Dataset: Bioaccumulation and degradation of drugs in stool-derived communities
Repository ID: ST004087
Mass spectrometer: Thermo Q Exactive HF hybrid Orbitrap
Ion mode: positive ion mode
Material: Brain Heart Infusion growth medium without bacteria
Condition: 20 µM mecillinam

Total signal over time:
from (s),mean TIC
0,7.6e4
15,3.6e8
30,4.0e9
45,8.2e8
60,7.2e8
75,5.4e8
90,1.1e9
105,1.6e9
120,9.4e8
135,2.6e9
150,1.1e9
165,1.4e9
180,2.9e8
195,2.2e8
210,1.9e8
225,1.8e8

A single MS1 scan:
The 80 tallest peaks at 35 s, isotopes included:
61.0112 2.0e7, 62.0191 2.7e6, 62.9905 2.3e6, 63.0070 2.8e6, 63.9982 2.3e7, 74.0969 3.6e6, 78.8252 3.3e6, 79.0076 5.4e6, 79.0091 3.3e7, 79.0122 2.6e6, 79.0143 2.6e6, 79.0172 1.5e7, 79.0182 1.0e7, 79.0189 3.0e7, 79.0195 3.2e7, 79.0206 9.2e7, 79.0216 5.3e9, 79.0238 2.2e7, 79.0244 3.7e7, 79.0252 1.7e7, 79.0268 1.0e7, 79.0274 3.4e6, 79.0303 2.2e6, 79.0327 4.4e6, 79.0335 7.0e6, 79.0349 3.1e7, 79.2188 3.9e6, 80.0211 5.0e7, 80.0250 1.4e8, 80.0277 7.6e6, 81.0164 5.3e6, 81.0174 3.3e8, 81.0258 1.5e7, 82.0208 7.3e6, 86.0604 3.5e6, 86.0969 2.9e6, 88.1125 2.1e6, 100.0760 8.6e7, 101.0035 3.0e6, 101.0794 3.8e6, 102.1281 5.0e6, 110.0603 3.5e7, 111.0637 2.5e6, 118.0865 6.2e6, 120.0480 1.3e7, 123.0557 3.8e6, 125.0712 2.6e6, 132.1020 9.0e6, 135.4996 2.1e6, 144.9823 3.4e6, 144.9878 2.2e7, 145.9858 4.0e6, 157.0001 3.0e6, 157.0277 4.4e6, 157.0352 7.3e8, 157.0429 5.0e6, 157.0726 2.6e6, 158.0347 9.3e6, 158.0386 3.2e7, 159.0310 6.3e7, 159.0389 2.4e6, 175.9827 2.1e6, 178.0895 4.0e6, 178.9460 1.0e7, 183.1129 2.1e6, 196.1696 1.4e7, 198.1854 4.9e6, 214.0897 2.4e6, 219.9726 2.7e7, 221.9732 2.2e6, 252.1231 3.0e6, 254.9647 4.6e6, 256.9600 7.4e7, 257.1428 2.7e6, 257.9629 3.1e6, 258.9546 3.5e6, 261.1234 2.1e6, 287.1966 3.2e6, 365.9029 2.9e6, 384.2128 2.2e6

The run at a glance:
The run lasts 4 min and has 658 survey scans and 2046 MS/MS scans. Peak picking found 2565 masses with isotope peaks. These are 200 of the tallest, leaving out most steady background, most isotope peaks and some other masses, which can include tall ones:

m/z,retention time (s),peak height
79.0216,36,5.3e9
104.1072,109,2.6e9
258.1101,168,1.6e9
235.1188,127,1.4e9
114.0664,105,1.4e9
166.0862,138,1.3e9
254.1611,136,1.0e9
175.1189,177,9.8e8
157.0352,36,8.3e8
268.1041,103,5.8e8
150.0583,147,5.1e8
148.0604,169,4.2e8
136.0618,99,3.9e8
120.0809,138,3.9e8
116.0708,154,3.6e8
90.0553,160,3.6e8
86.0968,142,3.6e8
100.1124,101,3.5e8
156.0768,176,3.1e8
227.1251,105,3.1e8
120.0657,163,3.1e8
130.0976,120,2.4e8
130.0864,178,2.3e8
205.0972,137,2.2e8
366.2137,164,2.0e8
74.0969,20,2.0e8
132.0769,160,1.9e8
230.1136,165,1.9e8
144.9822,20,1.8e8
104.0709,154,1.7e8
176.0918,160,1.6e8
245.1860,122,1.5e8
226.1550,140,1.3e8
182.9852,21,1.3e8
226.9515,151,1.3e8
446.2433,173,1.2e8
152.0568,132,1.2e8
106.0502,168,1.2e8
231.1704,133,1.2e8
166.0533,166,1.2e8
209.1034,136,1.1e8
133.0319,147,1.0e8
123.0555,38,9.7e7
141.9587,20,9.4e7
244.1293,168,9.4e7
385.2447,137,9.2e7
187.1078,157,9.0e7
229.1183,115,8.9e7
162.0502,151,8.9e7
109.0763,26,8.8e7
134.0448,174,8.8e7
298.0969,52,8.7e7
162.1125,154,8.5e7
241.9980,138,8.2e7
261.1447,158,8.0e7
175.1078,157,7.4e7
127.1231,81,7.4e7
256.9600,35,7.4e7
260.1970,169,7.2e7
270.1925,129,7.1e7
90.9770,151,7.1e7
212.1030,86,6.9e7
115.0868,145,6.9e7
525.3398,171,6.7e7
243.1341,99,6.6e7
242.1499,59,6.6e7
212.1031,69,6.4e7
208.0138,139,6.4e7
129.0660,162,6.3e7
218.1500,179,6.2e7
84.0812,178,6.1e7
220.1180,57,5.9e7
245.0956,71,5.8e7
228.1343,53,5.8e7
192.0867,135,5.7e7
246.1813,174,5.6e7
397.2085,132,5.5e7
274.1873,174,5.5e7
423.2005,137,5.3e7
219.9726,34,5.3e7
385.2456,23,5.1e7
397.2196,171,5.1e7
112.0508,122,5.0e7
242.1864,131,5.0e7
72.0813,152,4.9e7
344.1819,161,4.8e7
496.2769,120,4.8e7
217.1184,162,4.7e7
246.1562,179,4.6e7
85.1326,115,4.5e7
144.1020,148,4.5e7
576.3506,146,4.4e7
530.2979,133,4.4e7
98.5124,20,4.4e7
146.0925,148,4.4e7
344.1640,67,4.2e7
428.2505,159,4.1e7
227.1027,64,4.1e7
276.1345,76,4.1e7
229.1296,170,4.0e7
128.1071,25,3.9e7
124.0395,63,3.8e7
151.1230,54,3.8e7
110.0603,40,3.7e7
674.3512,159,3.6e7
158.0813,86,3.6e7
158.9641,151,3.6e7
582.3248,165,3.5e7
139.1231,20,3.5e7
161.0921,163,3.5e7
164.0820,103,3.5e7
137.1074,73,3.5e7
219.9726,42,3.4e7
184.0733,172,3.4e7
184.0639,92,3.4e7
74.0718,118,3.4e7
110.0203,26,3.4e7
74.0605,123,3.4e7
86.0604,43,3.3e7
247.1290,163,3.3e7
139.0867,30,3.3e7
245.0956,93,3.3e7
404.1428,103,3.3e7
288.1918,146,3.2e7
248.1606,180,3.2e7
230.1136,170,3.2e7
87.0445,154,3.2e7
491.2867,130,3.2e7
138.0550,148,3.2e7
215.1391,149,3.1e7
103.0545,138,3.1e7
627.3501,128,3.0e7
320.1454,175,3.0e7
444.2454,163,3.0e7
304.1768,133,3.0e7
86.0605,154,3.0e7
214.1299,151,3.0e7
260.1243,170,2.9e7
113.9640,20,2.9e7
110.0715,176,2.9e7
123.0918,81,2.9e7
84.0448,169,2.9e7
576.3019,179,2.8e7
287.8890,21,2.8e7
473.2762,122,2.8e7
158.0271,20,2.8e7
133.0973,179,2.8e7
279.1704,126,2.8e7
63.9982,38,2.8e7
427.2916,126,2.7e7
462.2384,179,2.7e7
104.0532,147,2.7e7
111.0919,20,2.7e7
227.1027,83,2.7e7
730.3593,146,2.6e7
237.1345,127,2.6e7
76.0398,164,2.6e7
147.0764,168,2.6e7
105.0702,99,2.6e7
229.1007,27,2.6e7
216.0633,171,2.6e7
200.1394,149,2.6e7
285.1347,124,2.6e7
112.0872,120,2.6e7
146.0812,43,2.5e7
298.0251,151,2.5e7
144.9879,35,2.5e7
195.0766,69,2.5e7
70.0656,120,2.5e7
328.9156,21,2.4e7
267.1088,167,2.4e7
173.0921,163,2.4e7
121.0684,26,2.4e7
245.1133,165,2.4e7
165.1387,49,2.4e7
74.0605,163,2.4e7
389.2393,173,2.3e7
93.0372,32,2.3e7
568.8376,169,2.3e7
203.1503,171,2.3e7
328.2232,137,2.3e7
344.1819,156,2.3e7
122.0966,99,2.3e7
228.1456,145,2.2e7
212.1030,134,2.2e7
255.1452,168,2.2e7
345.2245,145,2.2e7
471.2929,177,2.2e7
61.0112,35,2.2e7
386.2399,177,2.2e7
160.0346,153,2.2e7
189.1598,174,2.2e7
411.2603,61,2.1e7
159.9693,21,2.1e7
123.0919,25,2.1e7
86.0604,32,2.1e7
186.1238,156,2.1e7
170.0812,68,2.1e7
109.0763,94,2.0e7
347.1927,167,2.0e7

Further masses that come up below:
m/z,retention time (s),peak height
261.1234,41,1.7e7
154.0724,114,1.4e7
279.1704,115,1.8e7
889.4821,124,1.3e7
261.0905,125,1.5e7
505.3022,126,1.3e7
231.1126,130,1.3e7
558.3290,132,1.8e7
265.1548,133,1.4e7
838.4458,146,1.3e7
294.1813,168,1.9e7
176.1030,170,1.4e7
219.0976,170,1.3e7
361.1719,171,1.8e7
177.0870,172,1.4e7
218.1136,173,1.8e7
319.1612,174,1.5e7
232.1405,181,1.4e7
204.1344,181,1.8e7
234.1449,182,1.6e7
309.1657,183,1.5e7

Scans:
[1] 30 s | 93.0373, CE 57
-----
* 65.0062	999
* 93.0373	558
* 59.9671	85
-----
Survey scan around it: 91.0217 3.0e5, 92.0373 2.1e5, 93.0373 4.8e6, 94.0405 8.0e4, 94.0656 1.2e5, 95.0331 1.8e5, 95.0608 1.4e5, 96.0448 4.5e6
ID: Tentatively 1-methylsulfinylethane, CCS(C)=O (C3H8OS, [M+H]+).
Assigned peaks: 93.0373 C3H9OS+ (precursor); 65.0062 CH5OS+ (loss of C2H4)
Structure candidates for C3H8OS [M+H]+, most likely first: 1-methylsulfinylethane, CCS(C)=O, p=0.51; something else, p=0.49

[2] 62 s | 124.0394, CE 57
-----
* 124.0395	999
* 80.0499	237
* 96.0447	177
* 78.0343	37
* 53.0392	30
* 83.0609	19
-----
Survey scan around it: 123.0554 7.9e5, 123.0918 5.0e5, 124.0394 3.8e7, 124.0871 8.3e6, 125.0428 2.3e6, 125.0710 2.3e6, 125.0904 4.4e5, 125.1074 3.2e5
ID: Neutral formula C6H5NO2 ([M+H]+); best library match nicotinic acid, SMILES O=C(O)c1cccnc1. Ambiguous: Isonicotinic acid (O=C(O)c1ccncc1) fits too. Belongs to Pyridines and derivatives.
Assigned peaks: 124.0395 C6H6NO2+ (precursor); 96.0447 C5H6NO+ (loss of CO); 80.0499 C5H6N+ (loss of CO2); 78.0343 C5H4N+ (loss of CH2O2); 53.0392 C4H5+ (loss of C2HNO2)

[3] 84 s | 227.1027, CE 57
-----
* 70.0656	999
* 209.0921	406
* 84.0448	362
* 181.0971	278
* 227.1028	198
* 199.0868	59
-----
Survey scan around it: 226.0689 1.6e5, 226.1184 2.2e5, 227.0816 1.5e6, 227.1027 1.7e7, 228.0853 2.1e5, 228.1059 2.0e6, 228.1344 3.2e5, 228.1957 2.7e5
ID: Tentatively Cyclo(Pro-Glu), O=C(O)CCC1NC(=O)C2CCCN2C1=O or a related isomer (C10H14N2O4, [M+H]+). Class: Carboxylic acids and derivatives.
Assigned peaks: 227.1028 C10H15N2O4+ (precursor); 209.0921 C10H13N2O3+ (loss of H2O); 181.0971 C9H13N2O2+ (loss of CH2O2); 84.0448 C4H6NO+; 70.0656 C4H8N+

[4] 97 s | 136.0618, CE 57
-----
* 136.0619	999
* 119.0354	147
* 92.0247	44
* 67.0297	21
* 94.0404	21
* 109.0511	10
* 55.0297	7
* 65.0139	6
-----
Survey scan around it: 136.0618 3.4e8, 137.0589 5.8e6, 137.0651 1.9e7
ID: Neutral formula C5H5N5 ([M+H]+); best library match Adenine, SMILES c1nc2[nH]cnc(N)c-2n1. Belongs to Organoheterocyclic compounds / Imidazopyrimidines.
Assigned peaks: 136.0619 C5H6N5+ (precursor); 119.0354 C5H3N4+ (loss of NH3); 109.0511 C4H5N4+ (loss of HCN); 94.0404 C4H4N3+ (loss of CH2N2); 92.0247 C4H2N3+ (loss of CH4N2); 67.0297 C3H3N2+ (loss of C2H3N3); 65.0139 C3HN2+ (loss of C2H5N3); 55.0297 C2H3N2+ (loss of C3H3N3)

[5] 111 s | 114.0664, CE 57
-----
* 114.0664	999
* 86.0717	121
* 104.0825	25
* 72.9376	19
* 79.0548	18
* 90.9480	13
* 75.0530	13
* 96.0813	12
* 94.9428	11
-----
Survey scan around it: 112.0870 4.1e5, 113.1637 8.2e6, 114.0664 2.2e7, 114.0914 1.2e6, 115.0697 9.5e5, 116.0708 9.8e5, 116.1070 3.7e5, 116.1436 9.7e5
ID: Tentatively Creatinine, CN1CC(=O)NC1=N (C4H7N3O, [M+H]+).
Assigned peaks: 114.0664 C4H8N3O+ (precursor); 86.0717 C3H8N3+ (loss of CO)
Structure candidates, most likely first: Creatinine, CN1CC(=O)NC1=N as [M+H]+, p=0.70; Creatine, CN(CC(=O)O)C(=N)N as [M+H-H2O]+, p=0.07; something else, p=0.23

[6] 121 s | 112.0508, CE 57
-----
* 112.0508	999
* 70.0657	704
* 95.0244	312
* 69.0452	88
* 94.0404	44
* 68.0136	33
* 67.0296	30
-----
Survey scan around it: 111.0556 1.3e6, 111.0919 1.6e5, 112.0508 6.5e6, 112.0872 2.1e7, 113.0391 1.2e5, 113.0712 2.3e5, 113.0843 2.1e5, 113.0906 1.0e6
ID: Likely Cytosine, N=c1ccnc(O)[nH]1 (C4H5N3O, [M+H]+). The spectrum may be mixed.

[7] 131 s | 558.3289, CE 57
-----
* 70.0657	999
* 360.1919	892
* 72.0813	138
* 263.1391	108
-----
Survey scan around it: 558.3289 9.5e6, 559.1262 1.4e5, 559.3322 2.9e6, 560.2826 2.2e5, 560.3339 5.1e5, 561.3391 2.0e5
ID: Likely CC(C)C(N)C(=O)NC(C(=O)N1CCCC1C(=O)N1CCCC1C(=O)NC(Cc1ccccc1)C(=O)O)C(C)C or a close isomer (C29H43N5O6, [M+H]+). Class: Polypeptides.
Assigned peaks: 360.1919 C19H26N3O4+; 263.1391 C14H19N2O3+; 72.0813 C4H10N+; 70.0657 C4H8N+

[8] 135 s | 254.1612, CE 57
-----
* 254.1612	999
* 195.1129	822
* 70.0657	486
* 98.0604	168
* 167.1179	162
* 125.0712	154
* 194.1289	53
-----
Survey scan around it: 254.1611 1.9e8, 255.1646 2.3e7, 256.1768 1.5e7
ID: Tentatively Verpacamide A, NC(N)=NCCCC1NC(=O)C2CCCN2C1=O or a related isomer (C11H19N5O2, [M+H]+). Class: Carboxylic acids and derivatives.
Assigned peaks: 254.1612 C11H20N5O2+ (precursor); 195.1129 C10H15N2O2+ (loss of CH5N3); 194.1289 C10H16N3O+ (loss of CH4N2O); 167.1179 C9H15N2O+ (loss of C2H5N3O); 125.0712 C6H9N2O+; 98.0604 C5H8NO+; 70.0657 C4H8N+

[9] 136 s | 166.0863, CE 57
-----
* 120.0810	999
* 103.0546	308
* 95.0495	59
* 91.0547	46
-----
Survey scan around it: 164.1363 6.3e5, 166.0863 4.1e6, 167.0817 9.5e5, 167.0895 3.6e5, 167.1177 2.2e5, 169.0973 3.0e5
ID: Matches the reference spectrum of Phenylalanine. Formula C9H11NO2, ion [M+H]+, structure NC(Cc1ccccc1)C(=O)O. Compound class: Carboxylic acids and derivatives.
Assigned peaks: 120.0810 C8H10N+ phenylalanine immonium; 103.0546 C8H7+ (loss of CH5NO2); 95.0495 C6H7O+ (loss of C3H5NO); 91.0547 C7H7+ benzyl/tropylium

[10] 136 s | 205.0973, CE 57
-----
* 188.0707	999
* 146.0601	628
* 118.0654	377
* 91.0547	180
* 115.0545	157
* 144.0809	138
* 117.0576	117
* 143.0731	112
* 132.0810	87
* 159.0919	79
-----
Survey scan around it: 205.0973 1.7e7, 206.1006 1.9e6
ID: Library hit: Tryptophan; C11H12N2O2; [M+H]+; NC(Cc1c[nH]c2ccccc12)C(=O)O. Belongs to Organoheterocyclic compounds / Indoles and derivatives.
Assigned peaks: 188.0707 C11H10NO2+ (loss of NH3); 159.0919 C10H11N2+ tryptophan immonium; 146.0601 C9H8NO+ (loss of C2H5NO); 144.0809 C10H10N+ (loss of CH3NO2); 143.0731 C10H9N+•; 132.0810 C9H10N+ (piece *Cc1c[nH]c2ccccc12); 118.0654 C8H8N+ (piece *c1c[nH]c2ccccc12); 117.0576 C8H7N+•; 115.0545 C9H7+ (loss of C2H6N2O2); 91.0547 C7H7+

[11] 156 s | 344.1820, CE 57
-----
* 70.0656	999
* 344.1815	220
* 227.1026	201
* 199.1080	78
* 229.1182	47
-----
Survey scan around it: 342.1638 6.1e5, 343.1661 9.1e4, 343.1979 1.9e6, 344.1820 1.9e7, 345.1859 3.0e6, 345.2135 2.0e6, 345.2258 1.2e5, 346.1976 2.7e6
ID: Likely Pro-Glu-Val, CC(C)C(NC(=O)C(CCC(=O)O)NC(=O)C1CCCN1)C(=O)O or a close isomer (C15H25N3O6, [M+H]+). Class: Carboxylic acids and derivatives.
Assigned peaks: 344.1815 C15H26N3O6+ (precursor); 229.1182 C10H17N2O4+; 227.1026 C10H15N2O4+; 199.1080 C9H15N2O3+; 70.0656 C4H8N+

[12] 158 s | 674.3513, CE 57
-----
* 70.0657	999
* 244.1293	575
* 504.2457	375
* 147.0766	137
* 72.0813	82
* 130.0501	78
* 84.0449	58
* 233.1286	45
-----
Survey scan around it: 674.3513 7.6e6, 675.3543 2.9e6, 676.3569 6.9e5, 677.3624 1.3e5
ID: Tentatively CC(N)C(=O)NC(C(=O)N1CCCC1C(=O)NC(Cc1ccc(O)cc1)C(=O)N1CCCC1C(=O)NC(CCC(N)=O)C(=O)O)C(C)C or a related isomer (C32H47N7O9, [M+H]+). Class: Carboxylic acids and derivatives.
Assigned peaks: 504.2457 C24H34N5O7+; 244.1293 C10H18N3O4+; 233.1286 C13H17N2O2+; 147.0766 C5H11N2O3+; 130.0501 C5H8NO3+; 84.0449 C4H6NO+; 72.0813 C4H10N+; 70.0657 C4H8N+

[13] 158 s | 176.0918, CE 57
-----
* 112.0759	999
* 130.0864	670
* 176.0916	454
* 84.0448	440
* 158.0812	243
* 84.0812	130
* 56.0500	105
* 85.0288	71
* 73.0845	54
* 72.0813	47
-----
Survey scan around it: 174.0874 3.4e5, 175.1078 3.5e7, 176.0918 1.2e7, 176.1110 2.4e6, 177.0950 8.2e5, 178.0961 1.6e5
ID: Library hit: CCNC(CCC(=O)O)C(=O)O; C7H13NO4; [M+H]+.
Assigned peaks: 176.0916 C7H14NO4+ (precursor); 158.0812 C7H12NO3+ (loss of H2O); 130.0864 C6H12NO2+ (loss of CH2O2); 112.0759 C6H10NO+ (loss of CH2O2 + H2O); 85.0288 C4H5O2+ (loss of C3H9NO2); 84.0812 C5H10N+ (loss of C2H4O4); 84.0448 C4H6NO+ (loss of C3H8O3)

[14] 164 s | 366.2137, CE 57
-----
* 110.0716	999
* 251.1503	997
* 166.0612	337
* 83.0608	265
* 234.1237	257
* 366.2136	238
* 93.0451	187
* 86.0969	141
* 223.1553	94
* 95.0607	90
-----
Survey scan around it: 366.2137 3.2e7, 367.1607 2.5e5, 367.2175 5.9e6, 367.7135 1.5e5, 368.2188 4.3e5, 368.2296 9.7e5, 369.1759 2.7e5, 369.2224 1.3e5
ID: Tentatively CC(C)CC(N)C(=O)NC(Cc1cnc[nH]1)C(=O)N1CCCC1C(=O)O or a related isomer (C17H27N5O4, [M+H]+).
Assigned peaks: 366.2136 C17H28N5O4+ (precursor); 251.1503 C12H19N4O2+; 234.1237 C12H16N3O2+; 223.1553 C11H19N4O+; 166.0612 C7H8N3O2+; 110.0716 C5H8N3+; 95.0607 C5H7N2+; 93.0451 C5H5N2+; 86.0969 C5H12N+; 83.0608 C4H7N2+
Structure candidates for C17H27N5O4 [M+H]+, most likely first: CC(C)CC(N)C(=O)NC(Cc1cnc[nH]1)C(=O)N1CCCC1C(=O)O, p=0.39; CCC(C)C(N)C(=O)NC(Cc1cnc[nH]1)C(=O)N1CCCC1C(=O)O, p=0.17; something else, p=0.44

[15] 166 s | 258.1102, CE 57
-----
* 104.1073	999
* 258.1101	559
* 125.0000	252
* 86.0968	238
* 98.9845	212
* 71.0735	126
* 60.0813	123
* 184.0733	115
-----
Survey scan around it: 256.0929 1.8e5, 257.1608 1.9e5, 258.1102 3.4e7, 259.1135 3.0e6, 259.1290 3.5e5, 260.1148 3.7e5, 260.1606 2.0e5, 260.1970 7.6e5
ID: Neutral formula C8H20NO6P ([M+H]+); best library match Glycero-3-phosphocholine, SMILES C(C[N+](C)(C)C)OP(=O)([O-])OCC(O)CO. Compound class: Lipids and lipid-like molecules > Glycerophospholipids.
Assigned peaks: 258.1101 C8H21NO6P+ (precursor); 184.0733 C5H15NO4P+ (loss of C3H6O2); 125.0000 C2H6O4P+; 104.1073 C5H14NO+; 98.9845 H4O4P+; 86.0968 C5H12N+; 60.0813 C3H10N+

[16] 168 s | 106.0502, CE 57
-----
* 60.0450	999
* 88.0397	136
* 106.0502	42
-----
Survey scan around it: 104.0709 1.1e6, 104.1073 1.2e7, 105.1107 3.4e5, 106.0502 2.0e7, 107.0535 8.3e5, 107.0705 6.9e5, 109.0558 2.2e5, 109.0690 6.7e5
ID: C3H7NO3, seen as [M+H]+; assigned to SERINE, NC(CO)C(=O)O. Class: Carboxylic acids and derivatives.
Assigned peaks: 106.0502 C3H8NO3+ (precursor); 88.0397 C3H6NO2+ (loss of H2O); 60.0450 C2H6NO+ (loss of CH2O2)
Structure candidates for C3H7NO3 [M+H]+, most likely first: SERINE, NC(CO)C(=O)O, p=0.92; something else, p=0.08

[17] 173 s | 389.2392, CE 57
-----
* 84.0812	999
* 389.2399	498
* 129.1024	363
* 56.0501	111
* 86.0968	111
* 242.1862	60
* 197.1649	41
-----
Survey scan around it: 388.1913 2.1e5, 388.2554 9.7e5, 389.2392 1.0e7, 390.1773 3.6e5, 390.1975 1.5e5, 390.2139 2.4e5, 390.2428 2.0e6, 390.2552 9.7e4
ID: Tentatively Lys-Ile-Glu, CCC(C)C(NC(=O)C(N)CCCCN)C(=O)NC(CCC(=O)O)C(=O)O or a related isomer (C17H32N4O6, [M+H]+). Class: Polypeptides.
Assigned peaks: 389.2399 C17H33N4O6+ (precursor); 242.1862 C12H24N3O2+; 197.1649 C11H21N2O+; 129.1024 C6H13N2O+; 86.0968 C5H12N+; 84.0812 C5H10N+; 56.0501 C3H6N+
Structure candidates for C17H32N4O6 [M+H]+, most likely first: Lys-Ile-Glu, CCC(C)C(NC(=O)C(N)CCCCN)C(=O)NC(CCC(=O)O)C(=O)O, p=0.30; Lys-Leu-Glu, CC(C)CC(NC(=O)C(N)CCCCN)C(=O)NC(CCC(=O)O)C(=O)O, p=0.11; something else, p=0.59

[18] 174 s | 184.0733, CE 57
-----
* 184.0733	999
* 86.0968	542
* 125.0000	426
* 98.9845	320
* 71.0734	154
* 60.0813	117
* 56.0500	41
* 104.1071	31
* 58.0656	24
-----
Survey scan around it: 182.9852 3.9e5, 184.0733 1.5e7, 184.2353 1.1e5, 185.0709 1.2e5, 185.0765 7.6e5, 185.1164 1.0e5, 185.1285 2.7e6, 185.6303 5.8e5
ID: Level 2: Phosphocholine | C5H15NO4P | [M]+ | C[N+](C)(C)CCOP(=O)(O)O. Compound class: Organonitrogen compounds.
Assigned peaks: 184.0733 C5H15NO4P+ (precursor); 125.0000 C2H6O4P+ (loss of C3H9N); 104.1071 C5H14NO+ choline; 98.9845 H4O4P+ (loss of C5H11N); 86.0968 C5H12N+ (loss of H3PO4); 60.0813 C3H10N+ protonated trimethylamine; 58.0656 C3H8N+ dimethyliminium; 56.0500 C3H6N+

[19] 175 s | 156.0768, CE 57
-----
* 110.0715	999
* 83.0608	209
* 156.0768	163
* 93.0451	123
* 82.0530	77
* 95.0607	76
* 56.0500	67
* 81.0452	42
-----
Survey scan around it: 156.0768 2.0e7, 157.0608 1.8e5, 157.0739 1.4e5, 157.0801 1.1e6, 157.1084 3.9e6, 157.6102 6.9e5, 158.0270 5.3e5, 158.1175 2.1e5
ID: Neutral formula C6H9N3O2 ([M+H]+); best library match histidine, SMILES NC(Cc1cnc[nH]1)C(=O)O. Compound class: Carboxylic acids and derivatives.
Assigned peaks: 156.0768 C6H10N3O2+ (precursor); 110.0715 C5H8N3+ histidine immonium; 95.0607 C5H7N2+ (loss of CH3NO2); 93.0451 C5H5N2+ (loss of CH5NO2); 83.0608 C4H7N2+ (piece *Cc1cnc[nH]1); 81.0452 C4H5N2+ (piece *Cc1cnc[nH]1); 56.0500 C3H6N+

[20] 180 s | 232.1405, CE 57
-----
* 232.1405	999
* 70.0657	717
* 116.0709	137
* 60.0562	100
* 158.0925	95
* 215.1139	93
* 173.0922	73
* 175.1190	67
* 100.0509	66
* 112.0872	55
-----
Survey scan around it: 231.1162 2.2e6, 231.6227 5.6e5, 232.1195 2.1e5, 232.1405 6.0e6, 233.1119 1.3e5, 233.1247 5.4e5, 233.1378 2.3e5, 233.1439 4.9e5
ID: Tentatively Gly-Arg, N=C(N)NCCCC(NC(=O)CN)C(=O)O or a related isomer (C8H17N5O3, [M+H]+). Class: Carboxylic acids and derivatives.
Assigned peaks: 232.1405 C8H18N5O3+ (precursor); 215.1139 C8H15N4O3+ (loss of NH3); 175.1190 C6H15N4O2+ (loss of C2H3NO); 173.0922 C7H13N2O3+ (loss of CH5N3); 158.0925 C6H12N3O2+ (loss of C2H6N2O); 116.0709 C5H10NO2+; 112.0872 C5H10N3+; 100.0509 C3H6N3O+; 70.0657 C4H8N+

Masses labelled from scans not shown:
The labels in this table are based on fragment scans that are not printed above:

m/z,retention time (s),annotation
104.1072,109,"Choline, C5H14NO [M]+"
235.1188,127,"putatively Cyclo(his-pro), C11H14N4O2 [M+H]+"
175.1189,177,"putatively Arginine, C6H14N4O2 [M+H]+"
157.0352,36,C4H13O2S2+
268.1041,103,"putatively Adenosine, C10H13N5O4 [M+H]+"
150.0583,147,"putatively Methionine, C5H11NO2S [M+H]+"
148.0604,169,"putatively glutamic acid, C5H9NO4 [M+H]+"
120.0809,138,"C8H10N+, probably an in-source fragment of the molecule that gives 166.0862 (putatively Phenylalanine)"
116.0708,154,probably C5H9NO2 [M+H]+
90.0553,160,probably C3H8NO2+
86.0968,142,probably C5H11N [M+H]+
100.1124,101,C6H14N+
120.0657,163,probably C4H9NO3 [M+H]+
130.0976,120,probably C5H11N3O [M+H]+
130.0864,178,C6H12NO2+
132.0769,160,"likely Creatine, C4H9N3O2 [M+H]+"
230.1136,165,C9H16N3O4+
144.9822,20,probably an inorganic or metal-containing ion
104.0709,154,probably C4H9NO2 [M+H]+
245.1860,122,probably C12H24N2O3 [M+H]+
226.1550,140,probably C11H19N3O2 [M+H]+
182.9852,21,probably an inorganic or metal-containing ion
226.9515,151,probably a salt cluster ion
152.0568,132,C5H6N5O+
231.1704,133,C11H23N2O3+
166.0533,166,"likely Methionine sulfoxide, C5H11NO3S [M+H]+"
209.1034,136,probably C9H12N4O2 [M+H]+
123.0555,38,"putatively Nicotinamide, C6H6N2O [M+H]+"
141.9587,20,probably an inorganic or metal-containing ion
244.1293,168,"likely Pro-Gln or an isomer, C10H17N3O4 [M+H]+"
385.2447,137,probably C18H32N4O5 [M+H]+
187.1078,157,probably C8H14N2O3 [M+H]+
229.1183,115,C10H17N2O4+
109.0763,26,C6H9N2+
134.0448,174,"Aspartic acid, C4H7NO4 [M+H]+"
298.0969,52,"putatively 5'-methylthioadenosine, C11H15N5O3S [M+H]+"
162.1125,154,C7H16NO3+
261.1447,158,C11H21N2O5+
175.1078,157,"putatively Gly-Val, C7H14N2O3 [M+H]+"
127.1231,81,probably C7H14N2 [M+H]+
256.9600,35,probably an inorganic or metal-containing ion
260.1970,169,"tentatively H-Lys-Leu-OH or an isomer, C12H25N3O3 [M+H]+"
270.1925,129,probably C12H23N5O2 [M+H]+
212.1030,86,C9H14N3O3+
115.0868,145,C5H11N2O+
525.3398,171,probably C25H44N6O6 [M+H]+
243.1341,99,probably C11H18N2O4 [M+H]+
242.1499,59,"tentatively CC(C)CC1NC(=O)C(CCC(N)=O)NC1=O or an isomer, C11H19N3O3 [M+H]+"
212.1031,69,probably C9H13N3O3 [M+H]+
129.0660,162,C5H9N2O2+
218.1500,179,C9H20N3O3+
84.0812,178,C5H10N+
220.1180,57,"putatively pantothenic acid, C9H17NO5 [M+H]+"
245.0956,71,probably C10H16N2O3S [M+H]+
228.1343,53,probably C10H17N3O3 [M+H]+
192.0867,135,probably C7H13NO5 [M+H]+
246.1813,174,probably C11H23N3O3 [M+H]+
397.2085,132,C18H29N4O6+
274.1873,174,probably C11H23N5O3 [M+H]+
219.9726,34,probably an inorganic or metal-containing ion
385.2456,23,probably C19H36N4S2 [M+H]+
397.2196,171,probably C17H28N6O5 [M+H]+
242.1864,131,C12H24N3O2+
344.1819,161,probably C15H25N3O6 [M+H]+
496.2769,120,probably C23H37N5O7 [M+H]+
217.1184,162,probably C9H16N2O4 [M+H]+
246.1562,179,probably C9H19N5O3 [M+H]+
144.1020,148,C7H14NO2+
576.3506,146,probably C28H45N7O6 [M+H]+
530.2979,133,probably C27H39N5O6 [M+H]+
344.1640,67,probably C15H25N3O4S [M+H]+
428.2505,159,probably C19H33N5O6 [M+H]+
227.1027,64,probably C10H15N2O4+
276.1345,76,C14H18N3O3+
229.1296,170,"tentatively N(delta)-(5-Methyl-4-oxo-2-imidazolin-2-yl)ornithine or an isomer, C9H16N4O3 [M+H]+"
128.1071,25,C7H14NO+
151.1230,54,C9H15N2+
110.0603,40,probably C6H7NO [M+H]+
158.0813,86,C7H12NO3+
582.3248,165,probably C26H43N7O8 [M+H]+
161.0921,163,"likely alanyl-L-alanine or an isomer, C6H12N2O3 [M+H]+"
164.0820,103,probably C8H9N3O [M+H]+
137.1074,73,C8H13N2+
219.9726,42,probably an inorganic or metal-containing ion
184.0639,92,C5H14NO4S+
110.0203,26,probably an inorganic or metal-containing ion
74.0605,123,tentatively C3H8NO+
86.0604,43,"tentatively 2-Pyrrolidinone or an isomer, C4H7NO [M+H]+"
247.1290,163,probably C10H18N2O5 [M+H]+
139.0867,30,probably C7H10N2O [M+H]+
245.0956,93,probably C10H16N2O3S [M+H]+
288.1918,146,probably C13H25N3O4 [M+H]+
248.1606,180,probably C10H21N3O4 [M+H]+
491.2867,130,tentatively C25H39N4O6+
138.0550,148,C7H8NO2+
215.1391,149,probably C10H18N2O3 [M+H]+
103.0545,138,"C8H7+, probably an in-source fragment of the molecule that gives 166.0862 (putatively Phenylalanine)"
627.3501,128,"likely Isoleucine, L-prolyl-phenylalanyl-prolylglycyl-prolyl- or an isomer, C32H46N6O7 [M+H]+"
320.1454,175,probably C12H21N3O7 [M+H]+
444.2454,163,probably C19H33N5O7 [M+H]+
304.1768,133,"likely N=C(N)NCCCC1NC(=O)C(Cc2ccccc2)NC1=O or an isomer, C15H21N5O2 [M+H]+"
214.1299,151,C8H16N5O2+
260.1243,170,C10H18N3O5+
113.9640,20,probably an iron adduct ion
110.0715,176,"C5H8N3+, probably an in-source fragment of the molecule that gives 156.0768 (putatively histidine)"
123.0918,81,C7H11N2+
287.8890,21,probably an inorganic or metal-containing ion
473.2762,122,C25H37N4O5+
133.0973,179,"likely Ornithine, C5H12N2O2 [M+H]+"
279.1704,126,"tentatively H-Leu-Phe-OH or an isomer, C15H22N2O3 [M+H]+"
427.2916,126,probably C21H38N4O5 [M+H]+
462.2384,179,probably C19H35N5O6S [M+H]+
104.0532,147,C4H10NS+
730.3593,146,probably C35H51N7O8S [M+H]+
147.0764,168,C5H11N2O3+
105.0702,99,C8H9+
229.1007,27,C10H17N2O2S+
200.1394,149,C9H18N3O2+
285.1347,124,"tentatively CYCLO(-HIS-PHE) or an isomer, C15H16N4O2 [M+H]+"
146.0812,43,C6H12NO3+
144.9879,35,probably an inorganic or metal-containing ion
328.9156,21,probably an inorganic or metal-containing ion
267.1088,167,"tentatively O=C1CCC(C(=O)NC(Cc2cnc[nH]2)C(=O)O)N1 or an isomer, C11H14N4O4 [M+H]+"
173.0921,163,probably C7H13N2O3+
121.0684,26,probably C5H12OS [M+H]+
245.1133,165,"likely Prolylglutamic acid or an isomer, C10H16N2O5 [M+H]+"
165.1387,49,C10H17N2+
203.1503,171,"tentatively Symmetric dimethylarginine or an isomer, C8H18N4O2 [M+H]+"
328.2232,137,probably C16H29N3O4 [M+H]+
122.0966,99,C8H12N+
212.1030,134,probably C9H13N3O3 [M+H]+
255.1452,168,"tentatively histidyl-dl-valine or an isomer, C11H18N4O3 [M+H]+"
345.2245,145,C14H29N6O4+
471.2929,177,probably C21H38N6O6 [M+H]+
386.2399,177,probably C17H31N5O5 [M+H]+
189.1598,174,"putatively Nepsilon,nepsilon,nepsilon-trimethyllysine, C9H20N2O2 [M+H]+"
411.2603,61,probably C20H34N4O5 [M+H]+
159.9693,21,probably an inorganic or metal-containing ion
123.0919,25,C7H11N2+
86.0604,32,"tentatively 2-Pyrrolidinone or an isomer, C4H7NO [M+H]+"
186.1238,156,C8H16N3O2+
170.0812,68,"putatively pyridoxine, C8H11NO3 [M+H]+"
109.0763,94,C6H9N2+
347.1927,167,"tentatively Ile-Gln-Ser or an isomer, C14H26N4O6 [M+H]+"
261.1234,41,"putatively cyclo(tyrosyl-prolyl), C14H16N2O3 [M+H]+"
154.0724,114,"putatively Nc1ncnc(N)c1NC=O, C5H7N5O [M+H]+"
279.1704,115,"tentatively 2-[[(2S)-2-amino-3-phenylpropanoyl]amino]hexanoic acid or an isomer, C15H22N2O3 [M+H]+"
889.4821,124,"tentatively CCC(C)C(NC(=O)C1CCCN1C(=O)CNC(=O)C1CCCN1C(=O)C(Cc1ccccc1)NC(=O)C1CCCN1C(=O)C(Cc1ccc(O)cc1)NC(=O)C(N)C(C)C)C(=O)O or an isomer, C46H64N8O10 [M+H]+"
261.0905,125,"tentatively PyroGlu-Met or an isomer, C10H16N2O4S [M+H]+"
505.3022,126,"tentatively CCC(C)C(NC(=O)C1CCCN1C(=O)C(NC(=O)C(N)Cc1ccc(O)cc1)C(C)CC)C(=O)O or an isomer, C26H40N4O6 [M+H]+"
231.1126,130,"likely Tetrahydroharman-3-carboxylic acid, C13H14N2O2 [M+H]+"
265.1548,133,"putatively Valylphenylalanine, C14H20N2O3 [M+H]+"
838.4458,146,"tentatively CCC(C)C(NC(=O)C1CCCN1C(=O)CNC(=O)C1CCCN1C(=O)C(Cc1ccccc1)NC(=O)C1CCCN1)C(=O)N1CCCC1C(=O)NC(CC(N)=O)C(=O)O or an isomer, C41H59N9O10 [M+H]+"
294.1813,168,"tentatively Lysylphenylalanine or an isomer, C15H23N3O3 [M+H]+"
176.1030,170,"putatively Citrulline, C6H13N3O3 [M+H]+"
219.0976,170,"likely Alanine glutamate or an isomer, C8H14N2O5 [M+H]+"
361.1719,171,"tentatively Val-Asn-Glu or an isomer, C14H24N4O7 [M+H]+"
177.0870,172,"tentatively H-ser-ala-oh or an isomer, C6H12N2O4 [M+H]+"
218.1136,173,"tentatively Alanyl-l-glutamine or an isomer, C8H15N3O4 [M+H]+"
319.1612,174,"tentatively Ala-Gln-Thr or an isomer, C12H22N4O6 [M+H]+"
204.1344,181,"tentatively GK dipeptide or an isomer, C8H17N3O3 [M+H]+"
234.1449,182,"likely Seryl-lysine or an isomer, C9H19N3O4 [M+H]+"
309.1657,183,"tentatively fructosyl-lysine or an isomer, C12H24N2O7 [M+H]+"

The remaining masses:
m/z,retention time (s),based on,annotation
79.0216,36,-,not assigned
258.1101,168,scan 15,"putatively Glycero-3-phosphocholine, C8H20NO6P [M+H]+"
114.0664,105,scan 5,"tentatively Creatinine, C4H7N3O [M+H]+"
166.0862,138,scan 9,"putatively Phenylalanine, C9H11NO2 [M+H]+"
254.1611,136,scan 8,"tentatively Verpacamide A or an isomer, C11H19N5O2 [M+H]+"
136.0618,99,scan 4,"putatively Adenine, C5H5N5 [M+H]+"
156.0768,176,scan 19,"putatively histidine, C6H9N3O2 [M+H]+"
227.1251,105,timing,probably [2M+H]+ of the molecule that gives 114.0664 (tentatively Creatinine)
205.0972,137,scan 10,"putatively Tryptophan, C11H12N2O2 [M+H]+"
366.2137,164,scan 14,"tentatively CC(C)CC(N)C(=O)NC(Cc1cnc[nH]1)C(=O)N1CCCC1C(=O)O or an isomer, C17H27N5O4 [M+H]+"
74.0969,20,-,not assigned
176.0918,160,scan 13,"putatively CCNC(CCC(=O)O)C(=O)O, C7H13NO4 [M+H]+"
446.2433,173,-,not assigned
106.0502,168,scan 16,"SERINE, C3H7NO3 [M+H]+"
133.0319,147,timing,probably [M+H-NH3]+ of the molecule that gives 150.0583 (putatively Methionine)
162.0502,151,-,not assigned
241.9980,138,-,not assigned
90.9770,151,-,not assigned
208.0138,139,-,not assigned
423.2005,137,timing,probably [M+K]+ of the molecule that gives 385.2447 (C18H32N4O5)
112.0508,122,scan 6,"likely Cytosine, C4H5N3O [M+H]+ (the spectrum may be mixed)"
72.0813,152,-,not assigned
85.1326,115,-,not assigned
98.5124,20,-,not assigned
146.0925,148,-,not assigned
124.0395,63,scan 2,"putatively nicotinic acid or an isomer, C6H5NO2 [M+H]+"
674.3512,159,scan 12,"tentatively CC(N)C(=O)NC(C(=O)N1CCCC1C(=O)NC(Cc1ccc(O)cc1)C(=O)N1CCCC1C(=O)NC(CCC(N)=O)C(=O)O)C(C)C or an isomer, C32H47N7O9 [M+H]+"
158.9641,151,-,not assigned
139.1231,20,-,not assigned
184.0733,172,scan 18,"putatively Phosphocholine, C5H15NO4P [M]+"
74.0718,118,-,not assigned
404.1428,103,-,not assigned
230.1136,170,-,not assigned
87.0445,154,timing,probably [M+H-NH3]+ of the molecule that gives 104.0709 (C4H9NO2)
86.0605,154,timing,probably [M+H-H2O]+ of the molecule that gives 104.0709 (C4H9NO2)
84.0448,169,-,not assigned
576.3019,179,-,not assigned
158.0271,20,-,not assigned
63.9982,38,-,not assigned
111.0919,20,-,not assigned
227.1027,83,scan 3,"tentatively Cyclo(Pro-Glu) or an isomer, C10H14N2O4 [M+H]+"
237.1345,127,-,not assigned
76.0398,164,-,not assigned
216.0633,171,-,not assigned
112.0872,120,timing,probably [M+H-H2O]+ of the molecule that gives 130.0976 (C5H11N3O)
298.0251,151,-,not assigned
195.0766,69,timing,probably [M+H-NH3]+ of the molecule that gives 212.1031 (C9H13N3O3)
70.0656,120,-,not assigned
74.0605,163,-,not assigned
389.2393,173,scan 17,"tentatively Lys-Ile-Glu or an isomer, C17H32N4O6 [M+H]+"
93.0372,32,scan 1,"tentatively 1-methylsulfinylethane, C3H8OS [M+H]+"
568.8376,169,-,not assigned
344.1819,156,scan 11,"likely Pro-Glu-Val or an isomer, C15H25N3O6 [M+H]+"
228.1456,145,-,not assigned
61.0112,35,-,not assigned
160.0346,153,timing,probably [M+2Na-H]+ of the molecule that gives 116.0708 (C5H9NO2)
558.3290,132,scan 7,"likely CC(C)C(N)C(=O)NC(C(=O)N1CCCC1C(=O)N1CCCC1C(=O)NC(Cc1ccccc1)C(=O)O)C(C)C or an isomer, C29H43N5O6 [M+H]+"
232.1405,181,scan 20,"tentatively Gly-Arg or an isomer, C8H17N5O3 [M+H]+"

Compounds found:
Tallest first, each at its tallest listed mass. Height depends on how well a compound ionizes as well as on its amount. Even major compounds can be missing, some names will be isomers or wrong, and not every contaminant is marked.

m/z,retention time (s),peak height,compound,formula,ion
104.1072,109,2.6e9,Choline,C5H14NO,[M]+
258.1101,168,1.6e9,putatively Glycero-3-phosphocholine,C8H20NO6P,[M+H]+
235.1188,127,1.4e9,putatively Cyclo(his-pro),C11H14N4O2,[M+H]+
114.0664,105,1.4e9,tentatively Creatinine,C4H7N3O,[M+H]+
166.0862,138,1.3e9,putatively Phenylalanine,C9H11NO2,[M+H]+
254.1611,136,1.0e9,tentatively Verpacamide A or an isomer,C11H19N5O2,[M+H]+
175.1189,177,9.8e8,putatively Arginine,C6H14N4O2,[M+H]+
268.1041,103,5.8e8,putatively Adenosine,C10H13N5O4,[M+H]+
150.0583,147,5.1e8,putatively Methionine,C5H11NO2S,[M+H]+
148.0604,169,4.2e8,putatively glutamic acid,C5H9NO4,[M+H]+
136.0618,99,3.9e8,putatively Adenine,C5H5N5,[M+H]+
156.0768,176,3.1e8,putatively histidine,C6H9N3O2,[M+H]+
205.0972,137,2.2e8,putatively Tryptophan,C11H12N2O2,[M+H]+
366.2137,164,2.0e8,tentatively CC(C)CC(N)C(=O)NC(Cc1cnc[nH]1)C(=O)N1CCCC1C(=O)O or an isomer,C17H27N5O4,[M+H]+
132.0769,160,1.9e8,likely Creatine,C4H9N3O2,[M+H]+
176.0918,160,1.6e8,putatively CCNC(CCC(=O)O)C(=O)O,C7H13NO4,[M+H]+
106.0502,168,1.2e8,SERINE,C3H7NO3,[M+H]+
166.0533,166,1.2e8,likely Methionine sulfoxide,C5H11NO3S,[M+H]+
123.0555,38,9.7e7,putatively Nicotinamide,C6H6N2O,[M+H]+
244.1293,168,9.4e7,likely Pro-Gln or an isomer,C10H17N3O4,[M+H]+
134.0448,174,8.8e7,Aspartic acid,C4H7NO4,[M+H]+
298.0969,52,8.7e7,putatively 5'-methylthioadenosine,C11H15N5O3S,[M+H]+
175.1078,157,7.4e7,putatively Gly-Val,C7H14N2O3,[M+H]+
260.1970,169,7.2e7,tentatively H-Lys-Leu-OH or an isomer,C12H25N3O3,[M+H]+
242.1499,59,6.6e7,tentatively CC(C)CC1NC(=O)C(CCC(N)=O)NC1=O or an isomer,C11H19N3O3,[M+H]+
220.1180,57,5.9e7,putatively pantothenic acid,C9H17NO5,[M+H]+
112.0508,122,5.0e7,likely Cytosine (the spectrum may be mixed),C4H5N3O,[M+H]+
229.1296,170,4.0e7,tentatively N(delta)-(5-Methyl-4-oxo-2-imidazolin-2-yl)ornithine or an isomer,C9H16N4O3,[M+H]+
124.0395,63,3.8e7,putatively nicotinic acid or an isomer,C6H5NO2,[M+H]+
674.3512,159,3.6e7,tentatively CC(N)C(=O)NC(C(=O)N1CCCC1C(=O)NC(Cc1ccc(O)cc1)C(=O)N1CCCC1C(=O)NC(CCC(N)=O)C(=O)O)C(C)C or an isomer,C32H47N7O9,[M+H]+
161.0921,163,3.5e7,likely alanyl-L-alanine or an isomer,C6H12N2O3,[M+H]+
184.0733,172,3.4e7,putatively Phosphocholine,C5H15NO4P,[M]+
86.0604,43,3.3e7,tentatively 2-Pyrrolidinone or an isomer,C4H7NO,[M+H]+
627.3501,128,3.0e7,"likely Isoleucine, L-prolyl-phenylalanyl-prolylglycyl-prolyl- or an isomer",C32H46N6O7,[M+H]+
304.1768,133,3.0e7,likely N=C(N)NCCCC1NC(=O)C(Cc2ccccc2)NC1=O or an isomer,C15H21N5O2,[M+H]+
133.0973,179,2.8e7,likely Ornithine,C5H12N2O2,[M+H]+
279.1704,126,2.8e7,tentatively H-Leu-Phe-OH or an isomer,C15H22N2O3,[M+H]+
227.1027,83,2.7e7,tentatively Cyclo(Pro-Glu) or an isomer,C10H14N2O4,[M+H]+
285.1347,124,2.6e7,tentatively CYCLO(-HIS-PHE) or an isomer,C15H16N4O2,[M+H]+
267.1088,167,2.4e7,tentatively O=C1CCC(C(=O)NC(Cc2cnc[nH]2)C(=O)O)N1 or an isomer,C11H14N4O4,[M+H]+
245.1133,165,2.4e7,likely Prolylglutamic acid or an isomer,C10H16N2O5,[M+H]+
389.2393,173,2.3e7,tentatively Lys-Ile-Glu or an isomer,C17H32N4O6,[M+H]+
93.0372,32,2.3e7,tentatively 1-methylsulfinylethane,C3H8OS,[M+H]+
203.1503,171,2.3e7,tentatively Symmetric dimethylarginine or an isomer,C8H18N4O2,[M+H]+
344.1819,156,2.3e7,likely Pro-Glu-Val or an isomer,C15H25N3O6,[M+H]+
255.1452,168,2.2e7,tentatively histidyl-dl-valine or an isomer,C11H18N4O3,[M+H]+
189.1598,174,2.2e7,"putatively Nepsilon,nepsilon,nepsilon-trimethyllysine",C9H20N2O2,[M+H]+
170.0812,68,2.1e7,putatively pyridoxine,C8H11NO3,[M+H]+
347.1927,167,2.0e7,tentatively Ile-Gln-Ser or an isomer,C14H26N4O6,[M+H]+
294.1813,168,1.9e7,tentatively Lysylphenylalanine or an isomer,C15H23N3O3,[M+H]+
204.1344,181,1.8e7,tentatively GK dipeptide or an isomer,C8H17N3O3,[M+H]+
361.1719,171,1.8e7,tentatively Val-Asn-Glu or an isomer,C14H24N4O7,[M+H]+
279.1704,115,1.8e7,tentatively 2-[[(2S)-2-amino-3-phenylpropanoyl]amino]hexanoic acid or an isomer,C15H22N2O3,[M+H]+
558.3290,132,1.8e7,likely CC(C)C(N)C(=O)NC(C(=O)N1CCCC1C(=O)N1CCCC1C(=O)NC(Cc1ccccc1)C(=O)O)C(C)C or an isomer,C29H43N5O6,[M+H]+
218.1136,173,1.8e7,tentatively Alanyl-l-glutamine or an isomer,C8H15N3O4,[M+H]+
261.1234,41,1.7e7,putatively cyclo(tyrosyl-prolyl),C14H16N2O3,[M+H]+
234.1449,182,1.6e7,likely Seryl-lysine or an isomer,C9H19N3O4,[M+H]+
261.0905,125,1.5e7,tentatively PyroGlu-Met or an isomer,C10H16N2O4S,[M+H]+
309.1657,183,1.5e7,tentatively fructosyl-lysine or an isomer,C12H24N2O7,[M+H]+
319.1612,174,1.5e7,tentatively Ala-Gln-Thr or an isomer,C12H22N4O6,[M+H]+
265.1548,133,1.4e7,putatively Valylphenylalanine,C14H20N2O3,[M+H]+
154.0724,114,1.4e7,putatively Nc1ncnc(N)c1NC=O,C5H7N5O,[M+H]+
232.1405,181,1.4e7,tentatively Gly-Arg or an isomer,C8H17N5O3,[M+H]+
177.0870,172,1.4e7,tentatively H-ser-ala-oh or an isomer,C6H12N2O4,[M+H]+
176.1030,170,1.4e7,putatively Citrulline,C6H13N3O3,[M+H]+
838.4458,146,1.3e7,tentatively CCC(C)C(NC(=O)C1CCCN1C(=O)CNC(=O)C1CCCN1C(=O)C(Cc1ccccc1)NC(=O)C1CCCN1)C(=O)N1CCCC1C(=O)NC(CC(N)=O)C(=O)O or an isomer,C41H59N9O10,[M+H]+
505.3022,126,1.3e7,tentatively CCC(C)C(NC(=O)C1CCCN1C(=O)C(NC(=O)C(N)Cc1ccc(O)cc1)C(C)CC)C(=O)O or an isomer,C26H40N4O6,[M+H]+
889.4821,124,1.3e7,tentatively CCC(C)C(NC(=O)C1CCCN1C(=O)CNC(=O)C1CCCN1C(=O)C(Cc1ccccc1)NC(=O)C1CCCN1C(=O)C(Cc1ccc(O)cc1)NC(=O)C(N)C(C)C)C(=O)O or an isomer,C46H64N8O10,[M+H]+
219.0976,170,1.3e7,likely Alanine glutamate or an isomer,C8H14N2O5,[M+H]+
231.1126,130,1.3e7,likely Tetrahydroharman-3-carboxylic acid,C13H14N2O2,[M+H]+